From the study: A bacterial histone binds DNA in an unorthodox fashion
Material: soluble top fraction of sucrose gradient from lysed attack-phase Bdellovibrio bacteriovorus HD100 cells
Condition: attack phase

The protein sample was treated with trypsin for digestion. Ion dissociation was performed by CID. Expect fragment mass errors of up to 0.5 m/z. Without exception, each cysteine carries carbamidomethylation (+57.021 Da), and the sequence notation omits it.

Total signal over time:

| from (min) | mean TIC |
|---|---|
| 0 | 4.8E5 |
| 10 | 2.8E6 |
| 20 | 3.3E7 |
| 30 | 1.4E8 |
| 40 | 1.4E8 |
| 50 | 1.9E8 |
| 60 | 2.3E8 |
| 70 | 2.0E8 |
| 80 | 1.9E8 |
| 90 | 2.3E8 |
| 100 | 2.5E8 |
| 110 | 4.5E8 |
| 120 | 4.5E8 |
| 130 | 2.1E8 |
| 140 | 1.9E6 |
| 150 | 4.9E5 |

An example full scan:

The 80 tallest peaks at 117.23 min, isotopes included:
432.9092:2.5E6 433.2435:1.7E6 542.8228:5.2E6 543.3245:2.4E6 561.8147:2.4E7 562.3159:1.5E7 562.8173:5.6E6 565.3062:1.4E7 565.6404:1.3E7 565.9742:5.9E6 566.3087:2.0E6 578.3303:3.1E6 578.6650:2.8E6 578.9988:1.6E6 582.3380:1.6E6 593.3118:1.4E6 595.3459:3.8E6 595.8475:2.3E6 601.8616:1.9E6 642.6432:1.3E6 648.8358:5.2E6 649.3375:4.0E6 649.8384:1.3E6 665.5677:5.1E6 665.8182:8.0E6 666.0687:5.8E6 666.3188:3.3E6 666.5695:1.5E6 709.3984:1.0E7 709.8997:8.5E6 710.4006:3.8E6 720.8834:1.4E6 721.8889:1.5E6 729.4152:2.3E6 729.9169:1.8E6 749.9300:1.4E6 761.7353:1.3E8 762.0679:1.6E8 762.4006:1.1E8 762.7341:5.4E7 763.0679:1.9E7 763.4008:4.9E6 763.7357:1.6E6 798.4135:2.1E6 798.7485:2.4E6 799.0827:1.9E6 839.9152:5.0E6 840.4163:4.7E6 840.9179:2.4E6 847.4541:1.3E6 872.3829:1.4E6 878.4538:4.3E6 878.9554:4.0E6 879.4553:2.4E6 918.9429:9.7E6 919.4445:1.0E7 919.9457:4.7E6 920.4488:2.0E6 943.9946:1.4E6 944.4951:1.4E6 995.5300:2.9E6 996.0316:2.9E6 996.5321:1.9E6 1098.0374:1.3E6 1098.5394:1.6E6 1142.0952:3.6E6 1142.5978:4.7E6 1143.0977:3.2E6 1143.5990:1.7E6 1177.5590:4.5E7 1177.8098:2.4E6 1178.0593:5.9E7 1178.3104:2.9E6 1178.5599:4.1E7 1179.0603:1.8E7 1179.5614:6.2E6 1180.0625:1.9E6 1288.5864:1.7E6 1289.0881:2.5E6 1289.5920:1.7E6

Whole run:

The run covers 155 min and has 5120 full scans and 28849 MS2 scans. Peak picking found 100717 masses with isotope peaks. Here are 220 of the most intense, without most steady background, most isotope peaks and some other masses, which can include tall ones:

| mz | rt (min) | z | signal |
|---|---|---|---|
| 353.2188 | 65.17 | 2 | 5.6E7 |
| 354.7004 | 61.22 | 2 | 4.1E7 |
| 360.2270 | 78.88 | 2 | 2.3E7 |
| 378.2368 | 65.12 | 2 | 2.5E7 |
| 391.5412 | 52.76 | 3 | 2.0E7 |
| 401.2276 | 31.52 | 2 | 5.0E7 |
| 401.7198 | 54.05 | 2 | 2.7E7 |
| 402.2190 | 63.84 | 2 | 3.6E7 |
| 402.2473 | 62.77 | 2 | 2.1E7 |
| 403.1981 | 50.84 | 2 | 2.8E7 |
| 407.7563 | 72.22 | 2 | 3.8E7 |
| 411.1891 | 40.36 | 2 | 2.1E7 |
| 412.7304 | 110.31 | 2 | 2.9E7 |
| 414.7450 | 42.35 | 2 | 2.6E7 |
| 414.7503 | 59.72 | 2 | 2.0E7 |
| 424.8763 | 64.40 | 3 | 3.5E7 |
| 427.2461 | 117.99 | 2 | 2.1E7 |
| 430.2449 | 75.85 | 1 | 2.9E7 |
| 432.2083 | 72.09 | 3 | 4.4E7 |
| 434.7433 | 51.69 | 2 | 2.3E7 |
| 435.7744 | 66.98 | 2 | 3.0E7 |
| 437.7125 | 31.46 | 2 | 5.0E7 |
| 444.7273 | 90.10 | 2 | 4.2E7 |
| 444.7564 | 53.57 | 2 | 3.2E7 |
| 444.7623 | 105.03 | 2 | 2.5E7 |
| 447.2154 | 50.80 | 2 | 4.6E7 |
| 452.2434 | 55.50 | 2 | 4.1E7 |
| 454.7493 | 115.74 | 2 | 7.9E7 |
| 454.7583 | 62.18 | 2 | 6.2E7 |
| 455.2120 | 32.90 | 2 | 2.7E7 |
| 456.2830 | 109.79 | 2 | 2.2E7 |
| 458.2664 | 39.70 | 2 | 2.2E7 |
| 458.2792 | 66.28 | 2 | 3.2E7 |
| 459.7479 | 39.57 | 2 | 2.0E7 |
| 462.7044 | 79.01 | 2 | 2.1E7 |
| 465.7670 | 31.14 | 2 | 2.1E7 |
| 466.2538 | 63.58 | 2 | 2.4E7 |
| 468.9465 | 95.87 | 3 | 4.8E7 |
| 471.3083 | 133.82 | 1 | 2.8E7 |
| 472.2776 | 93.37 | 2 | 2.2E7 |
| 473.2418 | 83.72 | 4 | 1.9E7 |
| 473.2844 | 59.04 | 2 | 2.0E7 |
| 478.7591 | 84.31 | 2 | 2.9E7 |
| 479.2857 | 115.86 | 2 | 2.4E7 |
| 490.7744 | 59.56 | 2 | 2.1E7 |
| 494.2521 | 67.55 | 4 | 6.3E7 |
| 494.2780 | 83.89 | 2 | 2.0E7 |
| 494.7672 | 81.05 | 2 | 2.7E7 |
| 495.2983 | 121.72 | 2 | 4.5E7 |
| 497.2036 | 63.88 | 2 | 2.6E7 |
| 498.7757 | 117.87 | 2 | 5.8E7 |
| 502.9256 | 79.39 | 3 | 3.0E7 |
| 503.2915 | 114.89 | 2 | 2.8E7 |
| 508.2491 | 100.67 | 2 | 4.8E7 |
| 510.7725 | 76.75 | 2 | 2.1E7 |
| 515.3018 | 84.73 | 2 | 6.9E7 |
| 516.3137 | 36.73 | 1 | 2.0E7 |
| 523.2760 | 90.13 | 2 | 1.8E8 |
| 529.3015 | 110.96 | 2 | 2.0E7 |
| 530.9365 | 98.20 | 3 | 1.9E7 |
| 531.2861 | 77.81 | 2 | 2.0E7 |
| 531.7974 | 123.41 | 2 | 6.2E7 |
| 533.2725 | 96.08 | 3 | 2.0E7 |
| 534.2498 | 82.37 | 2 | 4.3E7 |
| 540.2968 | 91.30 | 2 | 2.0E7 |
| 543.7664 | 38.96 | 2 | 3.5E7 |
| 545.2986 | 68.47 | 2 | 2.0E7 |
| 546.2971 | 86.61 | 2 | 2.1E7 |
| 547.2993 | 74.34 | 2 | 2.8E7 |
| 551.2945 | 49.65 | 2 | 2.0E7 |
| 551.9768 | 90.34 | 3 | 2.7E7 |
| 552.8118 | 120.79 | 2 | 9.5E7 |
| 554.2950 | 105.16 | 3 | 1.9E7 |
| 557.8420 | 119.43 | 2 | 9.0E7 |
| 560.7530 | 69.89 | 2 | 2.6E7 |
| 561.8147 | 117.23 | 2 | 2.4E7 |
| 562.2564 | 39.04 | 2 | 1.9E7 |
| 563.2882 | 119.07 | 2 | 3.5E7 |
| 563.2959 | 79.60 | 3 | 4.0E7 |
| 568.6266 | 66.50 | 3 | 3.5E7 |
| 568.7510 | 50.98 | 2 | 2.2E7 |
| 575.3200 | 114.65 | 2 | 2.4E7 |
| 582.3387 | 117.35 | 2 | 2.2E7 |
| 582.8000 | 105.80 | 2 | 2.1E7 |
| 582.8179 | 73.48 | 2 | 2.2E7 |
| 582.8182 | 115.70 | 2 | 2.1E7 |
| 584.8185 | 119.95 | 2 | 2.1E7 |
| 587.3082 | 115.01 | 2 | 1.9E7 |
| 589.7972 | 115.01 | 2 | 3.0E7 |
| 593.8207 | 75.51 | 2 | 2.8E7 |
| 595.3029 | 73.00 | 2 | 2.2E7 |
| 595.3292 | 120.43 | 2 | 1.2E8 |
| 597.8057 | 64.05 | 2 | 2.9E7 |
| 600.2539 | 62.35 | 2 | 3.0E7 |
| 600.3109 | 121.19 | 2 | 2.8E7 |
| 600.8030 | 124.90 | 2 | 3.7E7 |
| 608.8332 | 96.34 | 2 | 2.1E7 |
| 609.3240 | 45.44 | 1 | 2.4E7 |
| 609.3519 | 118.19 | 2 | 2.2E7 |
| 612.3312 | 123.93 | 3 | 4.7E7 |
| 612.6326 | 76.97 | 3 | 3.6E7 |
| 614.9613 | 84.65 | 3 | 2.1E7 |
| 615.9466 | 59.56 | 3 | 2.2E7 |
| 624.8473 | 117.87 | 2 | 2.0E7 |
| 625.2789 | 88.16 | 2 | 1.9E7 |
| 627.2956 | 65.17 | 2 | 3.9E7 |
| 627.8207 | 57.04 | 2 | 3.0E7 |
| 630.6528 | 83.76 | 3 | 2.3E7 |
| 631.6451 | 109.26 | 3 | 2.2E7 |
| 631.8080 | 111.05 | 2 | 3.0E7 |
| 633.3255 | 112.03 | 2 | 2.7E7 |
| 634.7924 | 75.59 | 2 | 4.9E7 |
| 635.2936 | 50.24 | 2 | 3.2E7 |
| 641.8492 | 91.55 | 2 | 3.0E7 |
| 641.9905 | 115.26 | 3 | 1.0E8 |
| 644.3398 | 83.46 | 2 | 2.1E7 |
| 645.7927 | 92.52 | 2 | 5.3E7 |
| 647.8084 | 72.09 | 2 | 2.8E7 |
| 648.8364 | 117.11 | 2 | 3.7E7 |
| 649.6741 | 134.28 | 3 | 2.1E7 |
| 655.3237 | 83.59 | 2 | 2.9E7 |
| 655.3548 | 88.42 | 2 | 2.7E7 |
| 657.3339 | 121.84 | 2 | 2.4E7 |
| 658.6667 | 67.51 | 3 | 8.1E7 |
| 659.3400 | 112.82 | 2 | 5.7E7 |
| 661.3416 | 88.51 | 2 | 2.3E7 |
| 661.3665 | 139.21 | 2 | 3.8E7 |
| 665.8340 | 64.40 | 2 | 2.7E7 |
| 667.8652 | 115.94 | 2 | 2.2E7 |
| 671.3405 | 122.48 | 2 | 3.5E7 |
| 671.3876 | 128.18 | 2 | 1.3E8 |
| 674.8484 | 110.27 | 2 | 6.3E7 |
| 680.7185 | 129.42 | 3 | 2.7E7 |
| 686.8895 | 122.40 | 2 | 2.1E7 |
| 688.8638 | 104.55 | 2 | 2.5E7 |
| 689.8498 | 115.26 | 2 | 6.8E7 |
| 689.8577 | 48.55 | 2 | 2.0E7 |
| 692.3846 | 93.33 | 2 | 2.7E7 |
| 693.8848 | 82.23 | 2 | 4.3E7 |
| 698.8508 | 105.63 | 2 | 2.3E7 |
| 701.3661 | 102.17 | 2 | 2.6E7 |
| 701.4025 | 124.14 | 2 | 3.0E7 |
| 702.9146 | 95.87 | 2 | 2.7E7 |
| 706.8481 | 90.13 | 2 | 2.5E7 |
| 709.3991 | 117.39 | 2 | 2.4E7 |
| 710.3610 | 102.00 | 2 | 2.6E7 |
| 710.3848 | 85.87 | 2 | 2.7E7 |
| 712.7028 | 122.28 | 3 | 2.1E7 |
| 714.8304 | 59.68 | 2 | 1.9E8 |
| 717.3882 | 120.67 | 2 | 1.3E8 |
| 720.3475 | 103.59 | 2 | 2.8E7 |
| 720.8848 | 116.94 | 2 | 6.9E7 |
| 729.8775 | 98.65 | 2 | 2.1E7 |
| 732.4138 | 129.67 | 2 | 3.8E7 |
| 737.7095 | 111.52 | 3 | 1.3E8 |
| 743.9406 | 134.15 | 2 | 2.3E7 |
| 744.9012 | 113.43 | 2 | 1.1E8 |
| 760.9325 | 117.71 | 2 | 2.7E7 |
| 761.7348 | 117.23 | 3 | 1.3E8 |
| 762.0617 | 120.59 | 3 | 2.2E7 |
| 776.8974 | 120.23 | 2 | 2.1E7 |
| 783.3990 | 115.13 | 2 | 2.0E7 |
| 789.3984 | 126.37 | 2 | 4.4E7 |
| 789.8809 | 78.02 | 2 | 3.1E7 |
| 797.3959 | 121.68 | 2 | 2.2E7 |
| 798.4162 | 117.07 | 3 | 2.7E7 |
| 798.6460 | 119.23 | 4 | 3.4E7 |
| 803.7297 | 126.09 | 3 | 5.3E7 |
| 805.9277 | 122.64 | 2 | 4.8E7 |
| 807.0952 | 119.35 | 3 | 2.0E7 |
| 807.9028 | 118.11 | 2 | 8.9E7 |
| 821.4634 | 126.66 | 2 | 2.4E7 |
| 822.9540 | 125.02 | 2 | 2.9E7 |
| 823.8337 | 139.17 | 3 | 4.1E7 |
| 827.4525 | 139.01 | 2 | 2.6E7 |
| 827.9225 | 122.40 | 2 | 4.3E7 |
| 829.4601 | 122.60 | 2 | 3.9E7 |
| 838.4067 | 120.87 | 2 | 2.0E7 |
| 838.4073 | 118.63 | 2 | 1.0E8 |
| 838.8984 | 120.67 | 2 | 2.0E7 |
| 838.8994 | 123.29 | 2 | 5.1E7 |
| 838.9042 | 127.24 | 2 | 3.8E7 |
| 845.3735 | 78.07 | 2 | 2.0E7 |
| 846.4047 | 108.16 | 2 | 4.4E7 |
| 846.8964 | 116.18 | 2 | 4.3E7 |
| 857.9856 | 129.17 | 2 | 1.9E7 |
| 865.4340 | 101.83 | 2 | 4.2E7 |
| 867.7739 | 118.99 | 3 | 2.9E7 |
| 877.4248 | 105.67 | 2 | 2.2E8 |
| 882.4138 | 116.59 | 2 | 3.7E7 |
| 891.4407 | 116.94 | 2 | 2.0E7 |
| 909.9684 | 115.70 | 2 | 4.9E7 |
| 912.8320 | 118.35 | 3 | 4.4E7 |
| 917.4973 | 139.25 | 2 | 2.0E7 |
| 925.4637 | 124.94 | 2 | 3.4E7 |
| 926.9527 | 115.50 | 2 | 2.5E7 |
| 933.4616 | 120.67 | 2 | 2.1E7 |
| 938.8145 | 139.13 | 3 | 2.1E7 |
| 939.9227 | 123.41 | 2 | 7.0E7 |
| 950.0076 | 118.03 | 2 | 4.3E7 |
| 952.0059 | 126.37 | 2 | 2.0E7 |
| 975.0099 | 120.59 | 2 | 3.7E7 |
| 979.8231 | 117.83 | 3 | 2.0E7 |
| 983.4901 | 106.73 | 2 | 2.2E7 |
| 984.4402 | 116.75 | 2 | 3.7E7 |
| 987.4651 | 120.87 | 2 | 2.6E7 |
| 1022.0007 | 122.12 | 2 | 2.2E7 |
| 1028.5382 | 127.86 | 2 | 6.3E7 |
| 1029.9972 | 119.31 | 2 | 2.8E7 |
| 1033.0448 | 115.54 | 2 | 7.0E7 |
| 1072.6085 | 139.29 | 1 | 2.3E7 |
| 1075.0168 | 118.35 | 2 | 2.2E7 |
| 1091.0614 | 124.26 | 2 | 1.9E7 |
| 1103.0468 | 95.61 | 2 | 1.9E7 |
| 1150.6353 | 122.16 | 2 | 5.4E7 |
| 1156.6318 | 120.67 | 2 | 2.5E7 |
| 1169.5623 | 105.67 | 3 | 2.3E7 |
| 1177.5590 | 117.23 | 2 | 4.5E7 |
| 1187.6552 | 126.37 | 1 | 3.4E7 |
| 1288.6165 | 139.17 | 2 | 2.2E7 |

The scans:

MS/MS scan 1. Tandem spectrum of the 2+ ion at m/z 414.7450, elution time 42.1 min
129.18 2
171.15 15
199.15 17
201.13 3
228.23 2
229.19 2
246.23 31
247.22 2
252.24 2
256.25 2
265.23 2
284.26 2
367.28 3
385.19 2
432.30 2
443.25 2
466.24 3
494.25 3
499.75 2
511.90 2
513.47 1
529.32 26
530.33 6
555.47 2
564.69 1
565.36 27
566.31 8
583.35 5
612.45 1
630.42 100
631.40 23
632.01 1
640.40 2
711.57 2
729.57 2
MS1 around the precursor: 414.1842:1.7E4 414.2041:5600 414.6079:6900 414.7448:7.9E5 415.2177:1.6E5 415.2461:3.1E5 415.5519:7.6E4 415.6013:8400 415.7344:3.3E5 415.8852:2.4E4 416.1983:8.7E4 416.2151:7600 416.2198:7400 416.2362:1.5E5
Peak assignments:
246.23 → y2
529.32 → y5
265.23 → y5++
630.42 → y6
199.15 → b2
583.35 → b6
228.23 → y2-H2O
565.36 → b6-H2O
171.15 → a2
530.33 → y5 isotope
566.31 → b6-H2O isotope
631.40 → y6 isotope
Potential peptides:
1. VVTPADVK [very strong, 99%]
From: Copper-containing nitrite reductase (Bd2608, Q6MK08)

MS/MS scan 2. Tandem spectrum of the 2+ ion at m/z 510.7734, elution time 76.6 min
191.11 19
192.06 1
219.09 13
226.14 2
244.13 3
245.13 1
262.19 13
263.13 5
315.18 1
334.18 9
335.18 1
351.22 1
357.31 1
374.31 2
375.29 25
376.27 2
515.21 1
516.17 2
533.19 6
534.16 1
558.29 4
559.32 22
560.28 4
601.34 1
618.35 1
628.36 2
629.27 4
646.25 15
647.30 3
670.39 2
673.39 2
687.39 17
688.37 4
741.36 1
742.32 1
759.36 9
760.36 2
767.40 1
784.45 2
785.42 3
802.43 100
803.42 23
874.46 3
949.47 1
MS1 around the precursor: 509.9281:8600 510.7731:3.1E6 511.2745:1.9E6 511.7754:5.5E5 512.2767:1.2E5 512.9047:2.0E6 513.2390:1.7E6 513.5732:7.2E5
Peak assignments:
262.19 → y2
375.29 → y3
559.32 → y5
687.39 → y6
802.43 → y7
219.09 → b2
334.18 → b3
533.19 → b5
646.25 → b6
759.36 → b7
874.46 → b8
244.13 → y2-H2O
784.45 → y7-H2O
785.42 → y7-NH3
516.17 → b5-NH3
628.36 → b6-H2O
629.27 → b6-NH3
191.11 → a2
376.27 → y3 isotope
534.16 → b5 isotope
560.28 → y5 isotope
647.30 → b6 isotope
688.37 → y6 isotope
760.36 → b7 isotope
803.42 → y7 isotope
Potential peptides:
1. AFDQAIIDK [very strong, 99%]
From: N-acetyltransferase domain-containing protein (Bd2465, Q6MKD4)

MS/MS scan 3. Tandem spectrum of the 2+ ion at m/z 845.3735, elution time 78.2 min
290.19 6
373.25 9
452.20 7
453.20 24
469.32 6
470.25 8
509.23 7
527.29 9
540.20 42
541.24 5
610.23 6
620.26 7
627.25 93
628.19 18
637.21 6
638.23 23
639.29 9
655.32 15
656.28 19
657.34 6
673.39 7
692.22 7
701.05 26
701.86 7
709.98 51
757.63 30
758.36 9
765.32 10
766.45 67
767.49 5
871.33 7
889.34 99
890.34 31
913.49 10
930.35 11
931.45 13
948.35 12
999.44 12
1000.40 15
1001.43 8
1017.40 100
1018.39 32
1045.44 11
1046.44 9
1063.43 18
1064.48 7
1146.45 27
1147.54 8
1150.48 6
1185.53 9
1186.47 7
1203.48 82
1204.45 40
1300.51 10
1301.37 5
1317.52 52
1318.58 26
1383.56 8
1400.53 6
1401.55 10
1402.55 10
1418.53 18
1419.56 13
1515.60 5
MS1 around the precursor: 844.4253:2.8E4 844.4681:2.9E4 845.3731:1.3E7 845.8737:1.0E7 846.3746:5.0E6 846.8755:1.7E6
Peak assignments:
290.19 → y2
453.20 → y3
540.20 → y4
627.25 → y5
889.34 → y7
1017.40 → y8
509.23 → y8++
1146.45 → y9
1203.48 → y10
1317.52 → y11
1418.53 → y12
709.98 → y12++
766.45 → y13++
373.25 → b4
673.39 → b7
948.35 → b9
1063.43 → b10
1150.48 → b11
1515.60 → b14
610.23 → y5-NH3
871.33 → y7-H2O
999.44 → y8-H2O
1000.40 → y8-NH3
1185.53 → y10-H2O
1300.51 → y11-NH3
1401.55 → y12-NH3
469.32 → b5-H2O
470.25 → b5-NH3
527.29 → b6-NH3
655.32 → b7-H2O
656.28 → b7-NH3
930.35 → b9-H2O
931.45 → b9-NH3
1045.44 → b10-H2O
1383.56 → b13-NH3
541.24 → y4 isotope
628.19 → y5 isotope
657.34 → b7-NH3 isotope
890.34 → y7 isotope
1001.43 → y8-NH3 isotope
1018.39 → y8 isotope
1064.48 → b10 isotope
1147.54 → y9 isotope
1204.45 → y10 isotope
1301.37 → y11-NH3 isotope
1318.58 → y11 isotope
1402.55 → y12-NH3 isotope
1419.56 → y12 isotope
Potential peptides:
1. GTLTNGEQFDSSYDR [very strong, 99%]
From: Peptidyl-prolyl cis-trans isomerase (fkpA, Q6MK44)

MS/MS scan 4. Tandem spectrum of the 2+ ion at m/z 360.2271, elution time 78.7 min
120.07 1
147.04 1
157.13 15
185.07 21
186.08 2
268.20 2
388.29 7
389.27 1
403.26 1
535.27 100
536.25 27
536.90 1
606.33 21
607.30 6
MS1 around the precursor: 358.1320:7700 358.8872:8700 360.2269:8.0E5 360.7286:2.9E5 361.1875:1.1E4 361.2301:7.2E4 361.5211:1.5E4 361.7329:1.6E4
Peak assignments:
147.04 → y1
388.29 → y4
535.27 → y5
268.20 → y5++
606.33 → y6
185.07 → b2
403.26 → b4
157.13 → a2
120.07 → immonium F
389.27 → y4 isotope
536.25 → y5 isotope
607.30 → y6 isotope
Potential peptides:
1. LAFAGLK [very strong, 98%]
From: Outer membrane porin F (ompF, P02931, Escherichia coli) (or a close relative)

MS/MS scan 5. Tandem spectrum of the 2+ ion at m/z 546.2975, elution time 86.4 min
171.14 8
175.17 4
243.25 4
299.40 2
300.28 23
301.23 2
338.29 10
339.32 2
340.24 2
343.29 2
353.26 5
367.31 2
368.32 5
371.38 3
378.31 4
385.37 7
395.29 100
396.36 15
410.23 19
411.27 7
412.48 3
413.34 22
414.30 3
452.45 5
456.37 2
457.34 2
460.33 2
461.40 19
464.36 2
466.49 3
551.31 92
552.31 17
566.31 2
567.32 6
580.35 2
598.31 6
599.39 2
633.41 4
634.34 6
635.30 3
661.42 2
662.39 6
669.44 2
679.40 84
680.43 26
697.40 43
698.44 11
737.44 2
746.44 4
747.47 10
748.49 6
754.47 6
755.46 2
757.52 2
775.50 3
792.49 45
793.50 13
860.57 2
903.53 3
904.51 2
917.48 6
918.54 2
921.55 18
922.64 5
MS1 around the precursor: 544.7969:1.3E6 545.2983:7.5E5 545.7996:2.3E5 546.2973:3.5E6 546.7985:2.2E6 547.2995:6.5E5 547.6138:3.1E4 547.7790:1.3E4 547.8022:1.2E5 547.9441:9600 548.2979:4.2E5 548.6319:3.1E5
Peak assignments:
175.17 → y1
338.29 → y2
395.29 → y3
551.31 → y5
679.40 → y6
792.49 → y7
921.55 → y8
461.40 → y8++
171.14 → b2
300.28 → b3
413.34 → b4
598.31 → b6
697.40 → b7
754.47 → b8
917.48 → b9
378.31 → y3-NH3
661.42 → y6-H2O
662.39 → y6-NH3
775.50 → y7-NH3
903.53 → y8-H2O
580.35 → b6-H2O
737.44 → b8-NH3
385.37 → a4
669.44 → a7
396.36 → y3 isotope
414.30 → b4 isotope
552.31 → y5 isotope
599.39 → b6 isotope
698.44 → b7 isotope
755.46 → b8 isotope
793.50 → y7 isotope
918.54 → b9 isotope
922.64 → y8 isotope
Potential peptides:
1. GLELQGVGYR [very strong, 99%]
From: Large ribosomal subunit protein uL6 (rplF, Q6MJ27)

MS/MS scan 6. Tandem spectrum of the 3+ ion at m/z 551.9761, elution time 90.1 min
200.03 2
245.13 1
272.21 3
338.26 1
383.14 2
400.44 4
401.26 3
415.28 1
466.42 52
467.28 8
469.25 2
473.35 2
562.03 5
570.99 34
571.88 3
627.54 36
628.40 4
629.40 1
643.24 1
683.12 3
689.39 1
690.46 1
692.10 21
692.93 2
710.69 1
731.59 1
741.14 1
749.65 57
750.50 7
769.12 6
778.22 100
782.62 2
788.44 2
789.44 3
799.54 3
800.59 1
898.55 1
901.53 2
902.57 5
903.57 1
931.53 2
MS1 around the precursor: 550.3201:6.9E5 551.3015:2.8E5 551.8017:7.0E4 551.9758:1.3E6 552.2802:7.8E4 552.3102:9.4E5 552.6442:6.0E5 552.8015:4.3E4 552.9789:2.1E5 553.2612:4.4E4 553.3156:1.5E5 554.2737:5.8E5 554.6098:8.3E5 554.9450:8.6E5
Peak assignments:
799.54 → y7
400.44 → y7++
570.99 → y10++
627.54 → y11++
692.10 → y12++
749.65 → y13++
778.22 → y14++
272.21 → b3
562.03 → y10-H2O++
683.12 → y12-H2O++
769.12 → y14-H2O++
800.59 → y7 isotope
Potential peptides:
1. VGDEIEIVGIRPTQK [very strong, 99%]
From: Elongation factor Tu (tuf, Q6MJ00)

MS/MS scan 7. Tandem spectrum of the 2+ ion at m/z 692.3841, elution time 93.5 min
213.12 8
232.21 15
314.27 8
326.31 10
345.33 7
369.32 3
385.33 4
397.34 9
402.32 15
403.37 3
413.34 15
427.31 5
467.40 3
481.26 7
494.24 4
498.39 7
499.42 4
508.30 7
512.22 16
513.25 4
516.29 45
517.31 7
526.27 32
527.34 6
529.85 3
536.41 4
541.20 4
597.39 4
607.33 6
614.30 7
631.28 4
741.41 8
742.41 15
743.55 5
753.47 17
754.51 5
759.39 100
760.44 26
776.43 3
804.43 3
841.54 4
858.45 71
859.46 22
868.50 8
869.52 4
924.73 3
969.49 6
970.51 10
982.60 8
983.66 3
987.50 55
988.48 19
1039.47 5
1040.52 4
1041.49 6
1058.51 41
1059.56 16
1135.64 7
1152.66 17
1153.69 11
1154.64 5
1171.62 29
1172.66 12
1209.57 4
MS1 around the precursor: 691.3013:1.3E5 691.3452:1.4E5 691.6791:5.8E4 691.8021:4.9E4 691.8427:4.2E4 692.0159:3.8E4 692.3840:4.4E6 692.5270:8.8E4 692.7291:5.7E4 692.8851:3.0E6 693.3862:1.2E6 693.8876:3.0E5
Peak assignments:
232.21 → y2
345.33 → y3
402.32 → y4
516.29 → y5
631.28 → y6
759.39 → y7
858.45 → y8
987.50 → y9
494.24 → y9++
1058.51 → y10
529.85 → y10++
1171.62 → y11
213.12 → b2
326.31 → b3
397.34 → b4
526.27 → b5
753.47 → b7
868.50 → b8
982.60 → b9
1039.47 → b10
1152.66 → b11
1209.57 → b12
385.33 → y4-NH3
614.30 → y6-NH3
741.41 → y7-H2O
742.41 → y7-NH3
969.49 → y9-H2O
970.51 → y9-NH3
1041.49 → y10-NH3
508.30 → b5-H2O
607.33 → b6-H2O
1135.64 → b11-NH3
369.32 → a4
597.39 → a6
403.37 → y4 isotope
517.31 → y5 isotope
527.34 → b5 isotope
743.55 → y7-NH3 isotope
754.51 → b7 isotope
760.44 → y7 isotope
859.46 → y8 isotope
869.52 → b8 isotope
983.66 → b9 isotope
988.48 → y9 isotope
1059.56 → y10 isotope
1153.69 → b11 isotope
1172.66 → y11 isotope
Potential peptides:
1. IVLAEVQDNGIGR [very strong, 99%]
From: Alkyl hydroperoxide reductase C (ahpC, Q6MK92)

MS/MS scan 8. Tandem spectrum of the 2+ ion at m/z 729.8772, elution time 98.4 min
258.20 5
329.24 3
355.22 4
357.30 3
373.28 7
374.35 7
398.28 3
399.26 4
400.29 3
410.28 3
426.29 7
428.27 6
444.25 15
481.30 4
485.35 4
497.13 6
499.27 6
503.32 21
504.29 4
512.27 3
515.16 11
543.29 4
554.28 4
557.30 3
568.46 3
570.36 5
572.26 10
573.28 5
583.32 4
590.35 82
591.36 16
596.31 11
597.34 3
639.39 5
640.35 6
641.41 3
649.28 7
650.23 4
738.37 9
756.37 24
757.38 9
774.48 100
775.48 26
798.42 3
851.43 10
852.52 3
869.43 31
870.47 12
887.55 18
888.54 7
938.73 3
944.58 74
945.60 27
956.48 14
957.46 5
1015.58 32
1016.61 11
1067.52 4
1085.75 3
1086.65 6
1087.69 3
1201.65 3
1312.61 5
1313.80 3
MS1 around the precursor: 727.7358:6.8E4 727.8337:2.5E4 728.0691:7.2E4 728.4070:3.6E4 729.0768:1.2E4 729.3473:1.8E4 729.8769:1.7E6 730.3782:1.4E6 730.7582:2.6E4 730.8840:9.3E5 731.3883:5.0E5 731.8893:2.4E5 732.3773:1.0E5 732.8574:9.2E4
Peak assignments:
374.35 → y3
503.32 → y4
590.35 → y5
774.48 → y7
887.55 → y8
944.58 → y9
1015.58 → y10
1086.65 → y11
1201.65 → y12
258.20 → b3
373.28 → b4
444.25 → b5
515.16 → b6
572.26 → b7
756.37 → b9
869.43 → b10
956.48 → b11
1312.61 → b14
357.30 → y3-NH3
485.35 → y4-H2O
355.22 → b4-H2O
426.29 → b5-H2O
554.28 → b7-H2O
738.37 → b9-H2O
851.43 → b10-H2O
1067.52 → b12-H2O
504.29 → y4 isotope
591.36 → y5 isotope
757.38 → b9 isotope
775.48 → y7 isotope
852.52 → b10-H2O isotope
870.47 → b10 isotope
888.54 → y8 isotope
945.60 → y9 isotope
957.46 → b11 isotope
1016.61 → y10 isotope
1087.69 → y11 isotope
1313.80 → b14 isotope
Potential peptides:
1. AADDAAGLAISENLK [very strong, 99%]
From: Flagellin (fliC2, Q6H8R6)

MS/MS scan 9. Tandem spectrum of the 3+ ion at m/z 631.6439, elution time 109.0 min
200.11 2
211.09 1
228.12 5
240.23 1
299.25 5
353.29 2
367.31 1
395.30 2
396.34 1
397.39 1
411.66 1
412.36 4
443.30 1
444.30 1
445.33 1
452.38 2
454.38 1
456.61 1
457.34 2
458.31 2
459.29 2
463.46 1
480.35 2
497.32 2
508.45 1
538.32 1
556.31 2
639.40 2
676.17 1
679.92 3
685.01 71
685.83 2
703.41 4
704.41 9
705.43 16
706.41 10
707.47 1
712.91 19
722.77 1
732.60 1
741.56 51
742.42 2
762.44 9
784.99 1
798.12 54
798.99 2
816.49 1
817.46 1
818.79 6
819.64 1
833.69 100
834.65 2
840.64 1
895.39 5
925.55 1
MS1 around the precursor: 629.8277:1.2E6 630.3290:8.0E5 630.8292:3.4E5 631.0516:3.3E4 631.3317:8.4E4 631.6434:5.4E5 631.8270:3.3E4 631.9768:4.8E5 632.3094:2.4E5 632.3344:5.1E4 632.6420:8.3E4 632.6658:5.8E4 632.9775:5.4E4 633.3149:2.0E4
Peak assignments:
685.01 → y12++
741.56 → y13++
798.12 → y14++
833.69 → y15++
228.12 → b2
299.25 → b3
412.36 → b4
395.30 → b4-NH3
200.11 → a2
Potential peptides:
1. NLALLPSGSDSYDTFHR [strong, 90%]
From: Small ribosomal subunit protein bS18 (rpsR, Q6MPB8)

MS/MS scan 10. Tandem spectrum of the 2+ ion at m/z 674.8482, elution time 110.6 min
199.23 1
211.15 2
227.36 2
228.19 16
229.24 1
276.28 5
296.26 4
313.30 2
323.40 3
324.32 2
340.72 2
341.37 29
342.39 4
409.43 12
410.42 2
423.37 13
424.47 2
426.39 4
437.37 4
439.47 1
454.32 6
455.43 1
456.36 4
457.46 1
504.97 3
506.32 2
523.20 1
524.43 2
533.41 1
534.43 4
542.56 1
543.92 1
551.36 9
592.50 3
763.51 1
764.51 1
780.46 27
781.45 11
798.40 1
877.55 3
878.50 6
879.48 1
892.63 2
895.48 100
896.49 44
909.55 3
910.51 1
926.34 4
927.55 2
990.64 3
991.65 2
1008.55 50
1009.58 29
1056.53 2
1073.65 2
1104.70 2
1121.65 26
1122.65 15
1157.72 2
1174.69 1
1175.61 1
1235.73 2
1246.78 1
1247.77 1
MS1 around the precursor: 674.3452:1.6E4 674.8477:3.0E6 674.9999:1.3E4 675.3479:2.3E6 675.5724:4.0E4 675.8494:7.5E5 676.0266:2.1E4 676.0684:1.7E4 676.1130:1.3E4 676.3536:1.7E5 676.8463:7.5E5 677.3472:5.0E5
Peak assignments:
276.28 → y2
423.37 → y3
551.36 → y4
780.46 → y6
895.48 → y7
1008.55 → y8
504.97 → y8++
1121.65 → y9
1235.73 → y10
228.19 → b2
341.37 → b3
454.32 → b4
1073.65 → b9
1174.69 → b10
534.43 → y4-NH3
877.55 → y7-H2O
878.50 → y7-NH3
990.64 → y8-H2O
1104.70 → y9-NH3
211.15 → b2-NH3
323.40 → b3-H2O
437.37 → b4-NH3
909.55 → b8-NH3
1157.72 → b10-NH3
426.39 → a4
424.47 → y3 isotope
455.43 → b4 isotope
879.48 → y7-NH3 isotope
896.49 → y7 isotope
910.51 → b8-NH3 isotope
1009.58 → y8 isotope
1122.65 → y9 isotope
1175.61 → b10 isotope
Potential peptides:
1. INLLDDNQFTR [very strong, 99%]
From: Outer membrane porin C (ompC, P06996, Escherichia coli)

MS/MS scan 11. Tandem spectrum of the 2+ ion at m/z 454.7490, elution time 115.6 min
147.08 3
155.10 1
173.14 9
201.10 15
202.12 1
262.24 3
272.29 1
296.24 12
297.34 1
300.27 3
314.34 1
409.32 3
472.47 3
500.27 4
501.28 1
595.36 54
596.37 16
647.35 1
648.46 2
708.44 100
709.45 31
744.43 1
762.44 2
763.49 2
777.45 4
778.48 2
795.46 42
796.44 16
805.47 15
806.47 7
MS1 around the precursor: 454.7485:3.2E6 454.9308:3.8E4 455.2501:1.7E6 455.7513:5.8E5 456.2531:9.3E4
Peak assignments:
147.08 → y1
262.24 → y2
409.32 → y3
595.36 → y4
708.44 → y5
795.46 → y6
201.10 → b2
500.27 → b4
762.44 → b6
777.45 → y6-H2O
296.24 → b3-H2O
744.43 → b6-H2O
173.14 → a2
472.47 → a4
501.28 → b4 isotope
596.37 → y4 isotope
709.45 → y5 isotope
796.44 → y6 isotope
Potential peptides:
1. LSLWFDK [very strong, 99%]
From: EF-hand domain-containing protein (Bd2723, Q6MJP7)

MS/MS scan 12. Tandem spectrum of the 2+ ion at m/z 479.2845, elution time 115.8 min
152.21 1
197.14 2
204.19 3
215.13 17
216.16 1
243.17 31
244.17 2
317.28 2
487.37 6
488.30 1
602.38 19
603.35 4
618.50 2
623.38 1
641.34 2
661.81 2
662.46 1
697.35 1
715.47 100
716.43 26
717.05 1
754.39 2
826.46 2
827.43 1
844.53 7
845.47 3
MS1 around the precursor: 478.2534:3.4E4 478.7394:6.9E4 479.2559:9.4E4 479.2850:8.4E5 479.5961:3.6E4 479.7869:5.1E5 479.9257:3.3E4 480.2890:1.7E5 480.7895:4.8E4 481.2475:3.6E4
Peak assignments:
204.19 → y2
317.28 → y3
487.37 → y5
602.38 → y6
715.47 → y7
844.53 → y8
243.17 → b2
641.34 → b6
754.39 → b7
826.46 → y8-H2O
623.38 → b6-H2O
215.13 → a2
488.30 → y5 isotope
603.35 → y6 isotope
716.43 → y7 isotope
845.47 → y8 isotope
Potential peptides:
1. LELDGILGK [weak, 50%]
2. LELDGLLGK [weak, 50%]
I/L variants: identical fragment masses.
From: Serine protein kinase (prkA, Q6MR70)

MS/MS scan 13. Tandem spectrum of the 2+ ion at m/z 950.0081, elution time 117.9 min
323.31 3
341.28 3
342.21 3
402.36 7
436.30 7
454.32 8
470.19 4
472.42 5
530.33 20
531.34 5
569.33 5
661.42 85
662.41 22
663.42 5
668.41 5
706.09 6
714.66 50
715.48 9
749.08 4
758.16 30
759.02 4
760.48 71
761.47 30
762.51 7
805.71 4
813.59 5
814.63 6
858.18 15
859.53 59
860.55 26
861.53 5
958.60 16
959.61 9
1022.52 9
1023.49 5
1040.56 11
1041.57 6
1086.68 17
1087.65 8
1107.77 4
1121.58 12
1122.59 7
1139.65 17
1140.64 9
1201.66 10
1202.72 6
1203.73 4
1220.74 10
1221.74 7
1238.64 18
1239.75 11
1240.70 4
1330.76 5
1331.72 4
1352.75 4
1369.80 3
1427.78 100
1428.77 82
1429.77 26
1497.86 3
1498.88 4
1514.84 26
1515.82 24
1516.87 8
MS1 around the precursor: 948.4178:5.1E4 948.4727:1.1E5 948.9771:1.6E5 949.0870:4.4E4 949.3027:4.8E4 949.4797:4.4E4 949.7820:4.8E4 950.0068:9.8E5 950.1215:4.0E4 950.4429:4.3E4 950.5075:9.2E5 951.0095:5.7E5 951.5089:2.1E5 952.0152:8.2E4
Peak assignments:
402.36 → y3
530.33 → y4
661.42 → y5
760.48 → y6
859.53 → y7
958.60 → y8
1086.68 → y9
1201.66 → y10
1330.76 → y11
1427.78 → y12
714.66 → y12++
1514.84 → y13
758.16 → y13++
814.63 → y14++
858.18 → y15++
472.42 → b5
569.33 → b6
813.59 → b8
1040.56 → b10
1139.65 → b11
1238.64 → b12
1369.80 → b13
454.32 → b5-H2O
1022.52 → b10-H2O
1121.58 → b11-H2O
1220.74 → b12-H2O
1352.75 → b13-NH3
531.34 → y4 isotope
662.41 → y5 isotope
761.47 → y6 isotope
860.55 → y7 isotope
959.61 → y8 isotope
1041.57 → b10 isotope
1087.65 → y9 isotope
1140.64 → b11 isotope
1202.72 → y10 isotope
1239.75 → b12 isotope
1331.72 → y11 isotope
1428.77 → y12 isotope
1515.82 → y13 isotope
Potential peptides:
1. IASLSPEDQVVVMQNLR [very strong, 99%]
From: Iron-containing redox enzyme family protein (Bd2464, Q6MKD5)

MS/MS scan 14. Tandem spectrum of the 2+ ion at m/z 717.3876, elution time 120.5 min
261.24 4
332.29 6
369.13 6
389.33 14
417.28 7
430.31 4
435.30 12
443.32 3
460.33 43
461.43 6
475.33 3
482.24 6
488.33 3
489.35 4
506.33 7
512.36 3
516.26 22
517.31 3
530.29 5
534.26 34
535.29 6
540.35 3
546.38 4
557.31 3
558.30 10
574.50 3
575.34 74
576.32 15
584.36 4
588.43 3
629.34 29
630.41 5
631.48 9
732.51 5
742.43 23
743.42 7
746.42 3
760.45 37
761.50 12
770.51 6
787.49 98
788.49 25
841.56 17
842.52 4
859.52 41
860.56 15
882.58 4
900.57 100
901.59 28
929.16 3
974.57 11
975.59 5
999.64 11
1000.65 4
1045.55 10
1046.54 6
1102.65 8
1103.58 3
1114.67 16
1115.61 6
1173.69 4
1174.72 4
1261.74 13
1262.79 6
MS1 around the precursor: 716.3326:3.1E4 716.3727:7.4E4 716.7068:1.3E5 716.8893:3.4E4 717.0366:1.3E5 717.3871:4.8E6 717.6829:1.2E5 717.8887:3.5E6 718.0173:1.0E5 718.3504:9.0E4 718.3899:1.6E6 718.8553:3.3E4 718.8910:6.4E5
Peak assignments:
261.24 → y2
332.29 → y3
389.33 → y4
460.33 → y5
575.34 → y6
787.49 → y8
900.57 → y9
999.64 → y10
1114.67 → y11
1261.74 → y12
631.48 → y12++
435.30 → b4
534.26 → b5
760.45 → b7
859.52 → b8
974.57 → b9
1045.55 → b10
1102.65 → b11
1173.69 → b12
443.32 → y5-NH3
557.31 → y6-H2O
558.30 → y6-NH3
770.51 → y8-NH3
882.58 → y9-H2O
417.28 → b4-H2O
516.26 → b5-H2O
629.34 → b6-H2O
742.43 → b7-H2O
841.56 → b8-H2O
506.33 → a5
732.51 → a7
461.43 → y5 isotope
535.29 → b5 isotope
576.32 → y6 isotope
743.42 → b7-H2O isotope
761.50 → b7 isotope
788.49 → y8 isotope
842.52 → b8-H2O isotope
860.56 → b8 isotope
901.59 → y9 isotope
975.59 → b9 isotope
1000.65 → y10 isotope
1046.54 → b10 isotope
1103.58 → b11 isotope
1115.61 → y11 isotope
1174.72 → b12 isotope
1262.79 → y12 isotope
Potential peptides:
1. TAFDVILVDAGANK [very strong, 99%]
From: Large ribosomal subunit protein bL12 (rplL, Q6MJ06)

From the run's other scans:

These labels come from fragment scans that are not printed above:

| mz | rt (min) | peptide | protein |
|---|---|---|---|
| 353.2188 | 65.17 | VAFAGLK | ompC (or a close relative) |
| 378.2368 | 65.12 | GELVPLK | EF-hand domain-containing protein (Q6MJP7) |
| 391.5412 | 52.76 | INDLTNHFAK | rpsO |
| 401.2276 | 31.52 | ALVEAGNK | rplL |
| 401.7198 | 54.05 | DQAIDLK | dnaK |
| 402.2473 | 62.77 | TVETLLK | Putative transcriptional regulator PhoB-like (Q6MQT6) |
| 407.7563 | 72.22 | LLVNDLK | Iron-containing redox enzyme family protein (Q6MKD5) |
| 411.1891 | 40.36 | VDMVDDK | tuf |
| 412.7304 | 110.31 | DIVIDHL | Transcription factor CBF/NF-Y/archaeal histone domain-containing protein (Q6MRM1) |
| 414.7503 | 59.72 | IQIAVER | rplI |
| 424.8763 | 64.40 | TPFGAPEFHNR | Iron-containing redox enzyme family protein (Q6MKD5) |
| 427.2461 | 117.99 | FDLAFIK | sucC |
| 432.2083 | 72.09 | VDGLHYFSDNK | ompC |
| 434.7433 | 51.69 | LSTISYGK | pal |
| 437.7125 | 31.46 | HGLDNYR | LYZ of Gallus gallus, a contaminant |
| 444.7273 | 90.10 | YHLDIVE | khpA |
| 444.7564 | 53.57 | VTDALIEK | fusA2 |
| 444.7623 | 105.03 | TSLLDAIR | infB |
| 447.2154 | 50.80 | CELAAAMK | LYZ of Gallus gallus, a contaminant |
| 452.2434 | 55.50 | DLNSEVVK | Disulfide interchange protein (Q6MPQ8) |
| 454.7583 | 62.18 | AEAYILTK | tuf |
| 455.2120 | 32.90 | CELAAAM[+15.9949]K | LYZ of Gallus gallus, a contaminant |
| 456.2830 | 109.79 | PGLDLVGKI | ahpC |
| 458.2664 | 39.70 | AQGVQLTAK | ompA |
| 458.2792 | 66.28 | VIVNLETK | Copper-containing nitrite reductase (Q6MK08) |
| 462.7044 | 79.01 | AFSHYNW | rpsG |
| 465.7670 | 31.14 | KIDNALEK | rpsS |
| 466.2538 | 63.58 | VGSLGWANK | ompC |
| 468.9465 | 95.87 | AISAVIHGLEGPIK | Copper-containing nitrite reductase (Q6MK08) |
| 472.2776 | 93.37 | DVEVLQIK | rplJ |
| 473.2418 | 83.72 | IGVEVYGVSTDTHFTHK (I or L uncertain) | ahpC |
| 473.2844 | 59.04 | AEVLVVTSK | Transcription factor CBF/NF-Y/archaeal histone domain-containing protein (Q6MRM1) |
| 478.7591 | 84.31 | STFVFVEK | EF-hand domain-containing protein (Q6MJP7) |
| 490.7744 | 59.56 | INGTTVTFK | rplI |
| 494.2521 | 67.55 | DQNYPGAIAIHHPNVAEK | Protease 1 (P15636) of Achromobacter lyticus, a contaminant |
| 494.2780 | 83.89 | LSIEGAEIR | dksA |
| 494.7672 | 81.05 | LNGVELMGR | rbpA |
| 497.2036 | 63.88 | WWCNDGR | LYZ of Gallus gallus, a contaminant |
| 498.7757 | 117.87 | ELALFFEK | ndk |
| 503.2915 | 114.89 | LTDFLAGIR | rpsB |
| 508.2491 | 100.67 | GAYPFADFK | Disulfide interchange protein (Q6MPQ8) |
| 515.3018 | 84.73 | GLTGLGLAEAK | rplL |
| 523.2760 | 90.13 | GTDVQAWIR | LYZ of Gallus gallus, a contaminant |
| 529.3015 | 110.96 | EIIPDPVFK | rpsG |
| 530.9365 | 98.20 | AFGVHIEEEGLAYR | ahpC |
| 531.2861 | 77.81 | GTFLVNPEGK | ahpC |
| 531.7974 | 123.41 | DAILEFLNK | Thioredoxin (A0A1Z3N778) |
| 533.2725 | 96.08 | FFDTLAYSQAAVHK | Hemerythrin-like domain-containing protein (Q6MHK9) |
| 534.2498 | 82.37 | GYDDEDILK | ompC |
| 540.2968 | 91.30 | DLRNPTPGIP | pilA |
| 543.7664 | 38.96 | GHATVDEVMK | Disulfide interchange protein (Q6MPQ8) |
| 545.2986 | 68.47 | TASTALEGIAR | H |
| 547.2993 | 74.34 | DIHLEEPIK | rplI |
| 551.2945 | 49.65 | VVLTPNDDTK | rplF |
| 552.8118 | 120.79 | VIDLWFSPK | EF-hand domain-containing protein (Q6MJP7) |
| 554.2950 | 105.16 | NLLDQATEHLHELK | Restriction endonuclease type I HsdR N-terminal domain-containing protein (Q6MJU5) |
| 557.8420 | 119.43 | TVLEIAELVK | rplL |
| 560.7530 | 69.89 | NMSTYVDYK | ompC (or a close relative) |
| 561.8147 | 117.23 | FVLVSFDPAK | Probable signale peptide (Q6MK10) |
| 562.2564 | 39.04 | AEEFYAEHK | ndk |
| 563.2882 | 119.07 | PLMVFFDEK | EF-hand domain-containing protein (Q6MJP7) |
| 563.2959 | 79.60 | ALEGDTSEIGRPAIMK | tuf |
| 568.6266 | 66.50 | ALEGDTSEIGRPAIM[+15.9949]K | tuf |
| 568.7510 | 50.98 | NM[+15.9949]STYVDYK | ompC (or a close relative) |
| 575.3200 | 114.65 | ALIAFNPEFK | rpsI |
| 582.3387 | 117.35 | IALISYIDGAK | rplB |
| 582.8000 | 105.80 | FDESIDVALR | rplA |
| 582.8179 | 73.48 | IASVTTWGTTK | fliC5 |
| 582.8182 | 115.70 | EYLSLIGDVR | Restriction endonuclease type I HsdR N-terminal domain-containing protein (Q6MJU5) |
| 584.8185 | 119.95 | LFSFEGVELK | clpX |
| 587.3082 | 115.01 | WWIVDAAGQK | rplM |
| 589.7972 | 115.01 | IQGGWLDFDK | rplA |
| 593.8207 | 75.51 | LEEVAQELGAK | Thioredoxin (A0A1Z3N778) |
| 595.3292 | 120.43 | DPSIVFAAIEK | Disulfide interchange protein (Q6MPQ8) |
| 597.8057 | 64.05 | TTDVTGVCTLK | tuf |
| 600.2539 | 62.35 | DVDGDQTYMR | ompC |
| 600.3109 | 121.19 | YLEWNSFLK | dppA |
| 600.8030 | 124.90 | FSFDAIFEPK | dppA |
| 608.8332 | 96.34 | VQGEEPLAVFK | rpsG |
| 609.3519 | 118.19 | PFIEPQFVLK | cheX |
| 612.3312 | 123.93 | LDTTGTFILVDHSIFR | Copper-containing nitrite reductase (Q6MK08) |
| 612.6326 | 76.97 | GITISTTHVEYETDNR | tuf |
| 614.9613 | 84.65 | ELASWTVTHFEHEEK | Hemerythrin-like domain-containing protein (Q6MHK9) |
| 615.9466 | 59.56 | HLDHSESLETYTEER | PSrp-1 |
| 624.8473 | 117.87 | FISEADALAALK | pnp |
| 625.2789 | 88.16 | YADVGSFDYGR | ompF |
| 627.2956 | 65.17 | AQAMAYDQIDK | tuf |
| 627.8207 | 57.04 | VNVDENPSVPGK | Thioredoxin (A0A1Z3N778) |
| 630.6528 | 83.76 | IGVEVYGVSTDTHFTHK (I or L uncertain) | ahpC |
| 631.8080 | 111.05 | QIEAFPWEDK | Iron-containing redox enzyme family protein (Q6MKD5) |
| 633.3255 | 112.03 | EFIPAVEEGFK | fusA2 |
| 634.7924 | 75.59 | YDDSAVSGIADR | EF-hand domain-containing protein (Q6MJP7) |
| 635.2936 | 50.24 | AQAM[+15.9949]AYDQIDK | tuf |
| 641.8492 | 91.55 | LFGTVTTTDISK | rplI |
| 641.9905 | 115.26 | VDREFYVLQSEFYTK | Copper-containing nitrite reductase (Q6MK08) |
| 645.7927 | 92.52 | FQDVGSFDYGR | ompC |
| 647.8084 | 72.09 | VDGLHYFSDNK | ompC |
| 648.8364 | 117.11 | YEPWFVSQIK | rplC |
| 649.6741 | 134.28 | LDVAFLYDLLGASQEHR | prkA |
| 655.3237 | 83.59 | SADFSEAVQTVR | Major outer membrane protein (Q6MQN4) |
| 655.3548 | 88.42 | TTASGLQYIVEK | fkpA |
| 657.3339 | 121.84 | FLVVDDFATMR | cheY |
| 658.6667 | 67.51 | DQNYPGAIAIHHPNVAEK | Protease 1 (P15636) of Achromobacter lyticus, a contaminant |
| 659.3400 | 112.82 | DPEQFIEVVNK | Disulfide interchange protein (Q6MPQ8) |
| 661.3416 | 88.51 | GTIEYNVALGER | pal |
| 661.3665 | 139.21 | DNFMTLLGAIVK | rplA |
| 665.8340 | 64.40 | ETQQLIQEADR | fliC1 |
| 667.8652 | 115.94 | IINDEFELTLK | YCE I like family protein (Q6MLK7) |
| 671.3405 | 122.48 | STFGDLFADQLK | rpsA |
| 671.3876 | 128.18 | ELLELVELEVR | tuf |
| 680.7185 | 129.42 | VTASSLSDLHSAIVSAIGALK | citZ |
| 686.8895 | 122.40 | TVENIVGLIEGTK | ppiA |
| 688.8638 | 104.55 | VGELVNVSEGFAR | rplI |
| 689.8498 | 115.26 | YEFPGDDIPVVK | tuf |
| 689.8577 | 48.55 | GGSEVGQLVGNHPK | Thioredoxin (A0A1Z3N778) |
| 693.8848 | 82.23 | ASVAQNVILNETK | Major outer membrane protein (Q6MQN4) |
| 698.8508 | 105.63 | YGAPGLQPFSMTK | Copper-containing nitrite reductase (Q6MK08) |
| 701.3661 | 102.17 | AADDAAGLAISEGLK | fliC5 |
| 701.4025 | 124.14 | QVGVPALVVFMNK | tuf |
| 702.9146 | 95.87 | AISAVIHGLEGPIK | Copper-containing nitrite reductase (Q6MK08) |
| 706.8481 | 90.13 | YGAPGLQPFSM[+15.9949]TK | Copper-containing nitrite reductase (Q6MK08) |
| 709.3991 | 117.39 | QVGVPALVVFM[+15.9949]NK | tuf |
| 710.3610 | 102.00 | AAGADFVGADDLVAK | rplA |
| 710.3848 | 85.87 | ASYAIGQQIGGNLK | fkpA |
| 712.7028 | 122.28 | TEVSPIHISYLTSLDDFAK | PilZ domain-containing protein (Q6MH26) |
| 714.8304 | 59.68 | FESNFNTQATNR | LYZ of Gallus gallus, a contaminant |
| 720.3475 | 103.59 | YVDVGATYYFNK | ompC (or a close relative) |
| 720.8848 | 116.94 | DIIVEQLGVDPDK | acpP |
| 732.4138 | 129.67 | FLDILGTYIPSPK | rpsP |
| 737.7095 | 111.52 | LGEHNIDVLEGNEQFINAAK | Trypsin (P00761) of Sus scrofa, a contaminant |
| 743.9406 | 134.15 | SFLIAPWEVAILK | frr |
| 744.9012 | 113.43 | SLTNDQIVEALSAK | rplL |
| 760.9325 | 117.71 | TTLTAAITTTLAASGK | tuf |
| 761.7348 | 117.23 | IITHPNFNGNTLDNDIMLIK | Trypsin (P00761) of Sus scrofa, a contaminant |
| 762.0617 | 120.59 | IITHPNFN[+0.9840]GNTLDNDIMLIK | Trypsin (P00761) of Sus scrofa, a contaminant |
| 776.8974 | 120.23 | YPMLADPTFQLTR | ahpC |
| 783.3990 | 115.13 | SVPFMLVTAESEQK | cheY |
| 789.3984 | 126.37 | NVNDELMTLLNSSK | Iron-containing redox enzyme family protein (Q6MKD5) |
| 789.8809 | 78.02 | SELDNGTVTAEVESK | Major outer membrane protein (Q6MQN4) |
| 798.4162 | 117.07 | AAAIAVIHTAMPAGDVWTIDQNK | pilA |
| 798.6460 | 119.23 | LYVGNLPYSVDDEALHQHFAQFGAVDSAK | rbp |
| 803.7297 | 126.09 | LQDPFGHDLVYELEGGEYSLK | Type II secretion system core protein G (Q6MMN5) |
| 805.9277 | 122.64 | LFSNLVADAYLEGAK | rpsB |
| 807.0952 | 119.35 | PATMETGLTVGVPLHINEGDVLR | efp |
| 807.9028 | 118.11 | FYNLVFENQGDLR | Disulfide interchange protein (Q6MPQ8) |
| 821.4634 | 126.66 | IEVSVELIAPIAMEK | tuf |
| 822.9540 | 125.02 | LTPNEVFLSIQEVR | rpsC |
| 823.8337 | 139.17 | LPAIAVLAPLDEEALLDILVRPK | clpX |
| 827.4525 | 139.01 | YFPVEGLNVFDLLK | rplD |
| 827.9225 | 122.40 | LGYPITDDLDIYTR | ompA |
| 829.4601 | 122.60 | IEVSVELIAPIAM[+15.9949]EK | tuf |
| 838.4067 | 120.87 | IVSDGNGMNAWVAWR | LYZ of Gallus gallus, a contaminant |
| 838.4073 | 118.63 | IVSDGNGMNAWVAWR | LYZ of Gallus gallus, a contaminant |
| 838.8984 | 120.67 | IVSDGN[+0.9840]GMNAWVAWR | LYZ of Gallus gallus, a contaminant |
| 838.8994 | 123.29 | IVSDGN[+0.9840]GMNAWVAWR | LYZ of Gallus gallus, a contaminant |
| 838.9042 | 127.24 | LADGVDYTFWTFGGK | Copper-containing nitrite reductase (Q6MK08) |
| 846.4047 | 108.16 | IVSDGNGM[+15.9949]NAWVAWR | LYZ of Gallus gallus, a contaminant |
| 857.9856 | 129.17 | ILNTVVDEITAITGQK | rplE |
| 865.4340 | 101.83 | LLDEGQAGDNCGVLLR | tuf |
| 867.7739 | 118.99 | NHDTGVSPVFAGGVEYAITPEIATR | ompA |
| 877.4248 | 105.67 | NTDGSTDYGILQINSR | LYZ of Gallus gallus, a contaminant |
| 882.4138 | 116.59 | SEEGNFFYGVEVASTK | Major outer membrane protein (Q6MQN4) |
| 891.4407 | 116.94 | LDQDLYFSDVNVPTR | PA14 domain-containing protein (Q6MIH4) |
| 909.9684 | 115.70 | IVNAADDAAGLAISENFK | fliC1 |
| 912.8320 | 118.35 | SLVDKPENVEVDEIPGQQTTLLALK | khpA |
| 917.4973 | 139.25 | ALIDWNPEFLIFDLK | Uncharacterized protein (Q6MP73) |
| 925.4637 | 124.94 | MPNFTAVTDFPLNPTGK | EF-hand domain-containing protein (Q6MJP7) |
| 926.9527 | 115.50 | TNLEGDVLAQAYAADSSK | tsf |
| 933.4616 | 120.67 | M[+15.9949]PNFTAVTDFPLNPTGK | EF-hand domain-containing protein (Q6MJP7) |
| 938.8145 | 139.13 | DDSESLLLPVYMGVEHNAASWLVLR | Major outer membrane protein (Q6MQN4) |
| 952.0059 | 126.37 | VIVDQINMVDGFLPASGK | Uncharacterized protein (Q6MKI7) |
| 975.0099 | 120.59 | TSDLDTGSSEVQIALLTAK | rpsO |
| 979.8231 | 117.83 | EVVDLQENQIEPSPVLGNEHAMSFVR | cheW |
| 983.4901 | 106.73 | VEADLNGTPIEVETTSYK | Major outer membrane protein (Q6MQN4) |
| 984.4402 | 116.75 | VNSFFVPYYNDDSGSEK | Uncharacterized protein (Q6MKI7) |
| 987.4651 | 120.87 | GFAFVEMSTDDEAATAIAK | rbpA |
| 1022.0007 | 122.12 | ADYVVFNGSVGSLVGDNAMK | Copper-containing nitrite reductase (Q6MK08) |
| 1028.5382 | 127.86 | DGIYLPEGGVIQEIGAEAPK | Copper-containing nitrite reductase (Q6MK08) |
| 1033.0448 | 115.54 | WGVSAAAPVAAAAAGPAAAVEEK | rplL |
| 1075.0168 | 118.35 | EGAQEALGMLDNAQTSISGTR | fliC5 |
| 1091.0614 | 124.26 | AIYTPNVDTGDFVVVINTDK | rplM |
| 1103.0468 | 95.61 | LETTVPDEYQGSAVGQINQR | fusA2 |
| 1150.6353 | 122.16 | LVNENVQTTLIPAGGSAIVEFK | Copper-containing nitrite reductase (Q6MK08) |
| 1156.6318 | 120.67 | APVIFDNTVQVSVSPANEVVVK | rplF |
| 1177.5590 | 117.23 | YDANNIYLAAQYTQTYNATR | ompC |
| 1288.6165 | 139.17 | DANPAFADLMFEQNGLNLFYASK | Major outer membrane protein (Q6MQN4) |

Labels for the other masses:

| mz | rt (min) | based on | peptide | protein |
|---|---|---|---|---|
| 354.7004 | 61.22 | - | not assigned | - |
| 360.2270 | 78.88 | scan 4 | LAFAGLK | ompF (or a close relative) |
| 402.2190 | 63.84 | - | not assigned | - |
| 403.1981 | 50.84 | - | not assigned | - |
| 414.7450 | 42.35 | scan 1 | VVTPADVK | Copper-containing nitrite reductase (Q6MK08) |
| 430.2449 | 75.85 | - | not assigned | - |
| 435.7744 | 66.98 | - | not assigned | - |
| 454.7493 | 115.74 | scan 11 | LSLWFDK | EF-hand domain-containing protein (Q6MJP7) |
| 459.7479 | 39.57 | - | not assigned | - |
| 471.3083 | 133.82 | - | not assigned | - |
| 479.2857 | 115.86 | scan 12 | LELDGILGK (I or L uncertain) | prkA |
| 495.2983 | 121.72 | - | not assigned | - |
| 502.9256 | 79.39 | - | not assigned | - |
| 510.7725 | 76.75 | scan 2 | AFDQAIIDK | N-acetyltransferase domain-containing protein (Q6MKD4) |
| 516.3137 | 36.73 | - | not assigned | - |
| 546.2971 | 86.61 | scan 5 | GLELQGVGYR | rplF |
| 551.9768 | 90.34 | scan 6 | VGDEIEIVGIRPTQK | tuf |
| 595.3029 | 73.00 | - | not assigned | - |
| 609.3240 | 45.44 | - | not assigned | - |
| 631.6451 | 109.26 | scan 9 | NLALLPSGSDSYDTFHR | rpsR |
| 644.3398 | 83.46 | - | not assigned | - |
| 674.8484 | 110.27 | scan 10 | INLLDDNQFTR | ompC |
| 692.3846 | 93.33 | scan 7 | IVLAEVQDNGIGR | ahpC |
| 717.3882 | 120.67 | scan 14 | TAFDVILVDAGANK | rplL |
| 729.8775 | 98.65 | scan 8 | AADDAAGLAISENLK | fliC2 |
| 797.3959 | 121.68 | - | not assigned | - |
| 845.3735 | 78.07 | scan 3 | GTLTNGEQFDSSYDR | fkpA |
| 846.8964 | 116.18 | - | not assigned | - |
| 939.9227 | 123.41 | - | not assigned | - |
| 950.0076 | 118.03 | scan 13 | IASLSPEDQVVVMQNLR | Iron-containing redox enzyme family protein (Q6MKD5) |
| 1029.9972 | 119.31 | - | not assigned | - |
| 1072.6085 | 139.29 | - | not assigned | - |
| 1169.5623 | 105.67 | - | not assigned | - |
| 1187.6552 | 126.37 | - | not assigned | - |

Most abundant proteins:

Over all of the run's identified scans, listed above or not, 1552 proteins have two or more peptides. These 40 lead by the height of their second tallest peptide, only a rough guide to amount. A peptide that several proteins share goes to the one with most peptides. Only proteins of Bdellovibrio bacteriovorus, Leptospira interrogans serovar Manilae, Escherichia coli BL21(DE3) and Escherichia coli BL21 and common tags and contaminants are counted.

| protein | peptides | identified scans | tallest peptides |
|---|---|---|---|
| Lysozyme C (LYZ, P00698, Gallus gallus), a common contaminant | 20 | 89 | 2.2E8 1.9E8 1.8E8 |
| Trypsin (P00761, Sus scrofa), a common contaminant | 13 | 33 | 1.3E8 1.3E8 1.2E8 |
| Large ribosomal subunit protein bL12 (rplL, Q6MJ06) | 20 | 37 | 1.3E8 1.1E8 9.0E7 |
| Disulfide interchange protein (Bd0789, Q6MPQ8) | 35 | 81 | 1.2E8 8.9E7 5.7E7 |
| EF-hand domain-containing protein (Bd2723, Q6MJP7) | 26 | 52 | 9.5E7 7.9E7 4.9E7 |
| Elongation factor Tu (tuf, Q6MJ00) | 47 | 154 | 1.3E8 6.8E7 6.2E7 |
| Copper-containing nitrite reductase (Bd2608, Q6MK08) | 44 | 108 | 1.0E8 6.3E7 5.4E7 |
| Outer membrane porin C (ompC, P06996, Escherichia coli) | 45 | 113 | 6.3E7 5.6E7 5.3E7 |
| Thioredoxin (B9G79_06925, A0A1Z3N778) | 10 | 17 | 6.2E7 4.5E7 3.0E7 |
| Iron-containing redox enzyme family protein (Bd2464, Q6MKD5) | 16 | 40 | 4.4E7 4.3E7 3.8E7 |
| Nucleoside diphosphate kinase (ndk, Q6MGU4) | 13 | 27 | 5.8E7 4.2E7 1.9E7 |
| RNA-binding protein KhpA (khpA, Q6ML95) | 7 | 8 | 4.4E7 4.2E7 1.5E7 |
| Major outer membrane protein (Bd0427, Q6MQN4) | 33 | 91 | 4.3E7 3.7E7 3.1E7 |
| Large ribosomal subunit protein uL1 (rplA, Q6MJ04) | 21 | 34 | 3.8E7 3.0E7 2.6E7 |
| Outer membrane protein A (ompA, P0A911, Escherichia coli) | 13 | 27 | 4.3E7 2.9E7 2.2E7 |
| ABC-type Dipeptide transport protein, periplasmic (dppA, Q6MQU9) | 47 | 75 | 3.7E7 2.8E7 1.7E7 |
| Small ribosomal subunit protein uS2 (rpsB, Q6MGY6) | 19 | 34 | 4.8E7 2.8E7 1.7E7 |
| Large ribosomal subunit protein bL9 (rplI, Q6MRP1) | 18 | 24 | 3.0E7 2.8E7 2.5E7 |
| Elongation factor G 2 (fusA2, Q6MP77) | 52 | 90 | 3.2E7 2.7E7 1.9E7 |
| Peptidyl-prolyl cis-trans isomerase (fkpA, Q6MK44) | 20 | 49 | 2.7E7 2.7E7 2.0E7 |
| Flagellin (fliC1, Q5W1M9) | 24 | 42 | 4.9E7 2.7E7 1.6E7 |
| Putative RNA-binding protein (rbpA, Q6MN64) | 8 | 29 | 2.7E7 2.6E7 1.4E7 |
| Large ribosomal subunit protein uL4 (rplD, P61061) | 16 | 23 | 2.6E7 2.4E7 1.2E7 |
| Alkyl hydroperoxide reductase C (ahpC, Q6MK92) | 26 | 58 | 2.7E7 2.3E7 2.2E7 |
| Peptidoglycan-associated lipoprotein (pal, Q6MQ51) | 12 | 37 | 2.3E7 2.3E7 1.7E7 |
| Flagellin (fliC5, Q6H8R3) | 25 | 46 | 2.6E7 2.2E7 2.2E7 |
| Serine protein kinase (prkA, Q6MR70) | 59 | 96 | 2.4E7 2.1E7 1.7E7 |
| ATP-dependent Clp protease ATP-binding subunit ClpX (clpX, Q6MH12) | 24 | 39 | 4.1E7 2.1E7 1.4E7 |
| Large ribosomal subunit protein uL6 (rplF, Q6MJ27) | 14 | 21 | 2.5E7 2.1E7 2.0E7 |
| Small ribosomal subunit protein uS7 (rpsG, Q6MJ12) | 14 | 16 | 2.1E7 2.1E7 2.0E7 |
| Small ribosomal subunit protein uS19 (rpsS, Q6MJ18) | 11 | 16 | 3.8E7 2.1E7 1.4E7 |
| Hemerythrin-like domain-containing protein (Bd3532, Q6MHK9) | 17 | 38 | 2.1E7 2.0E7 1.7E7 |
| Uncharacterized protein (Bd2403, Q6MKI7) | 9 | 26 | 3.7E7 2.0E7 8.0E6 |
| Chemotaxis protein CheY (cheY, Q6MM23) | 12 | 24 | 2.4E7 2.0E7 1.9E7 |
| Fimbrial protein pilA (pilA, Q6MNG6) | 7 | 21 | 2.7E7 2.0E7 1.9E7 |
| Transcription factor CBF/NF-Y/archaeal histone domain-containing protein (Bd0055, Q6MRM1) | 6 | 14 | 2.9E7 2.0E7 1.8E7 |
| Small ribosomal subunit protein uS15 (rpsO, Q6MMS3) | 7 | 11 | 3.7E7 2.0E7 7.0E6 |
| Outer membrane porin F (ompF, P02931, Escherichia coli) | 25 | 42 | 2.3E7 1.9E7 1.9E7 |
| Restriction endonuclease type I HsdR N-terminal domain-containing protein (Bd2673, Q6MJU5) | 23 | 41 | 2.1E7 1.9E7 1.1E7 |
| Large ribosomal subunit protein uL5 (rplE, Q6MJ25) | 14 | 21 | 1.9E7 1.9E7 1.2E7 |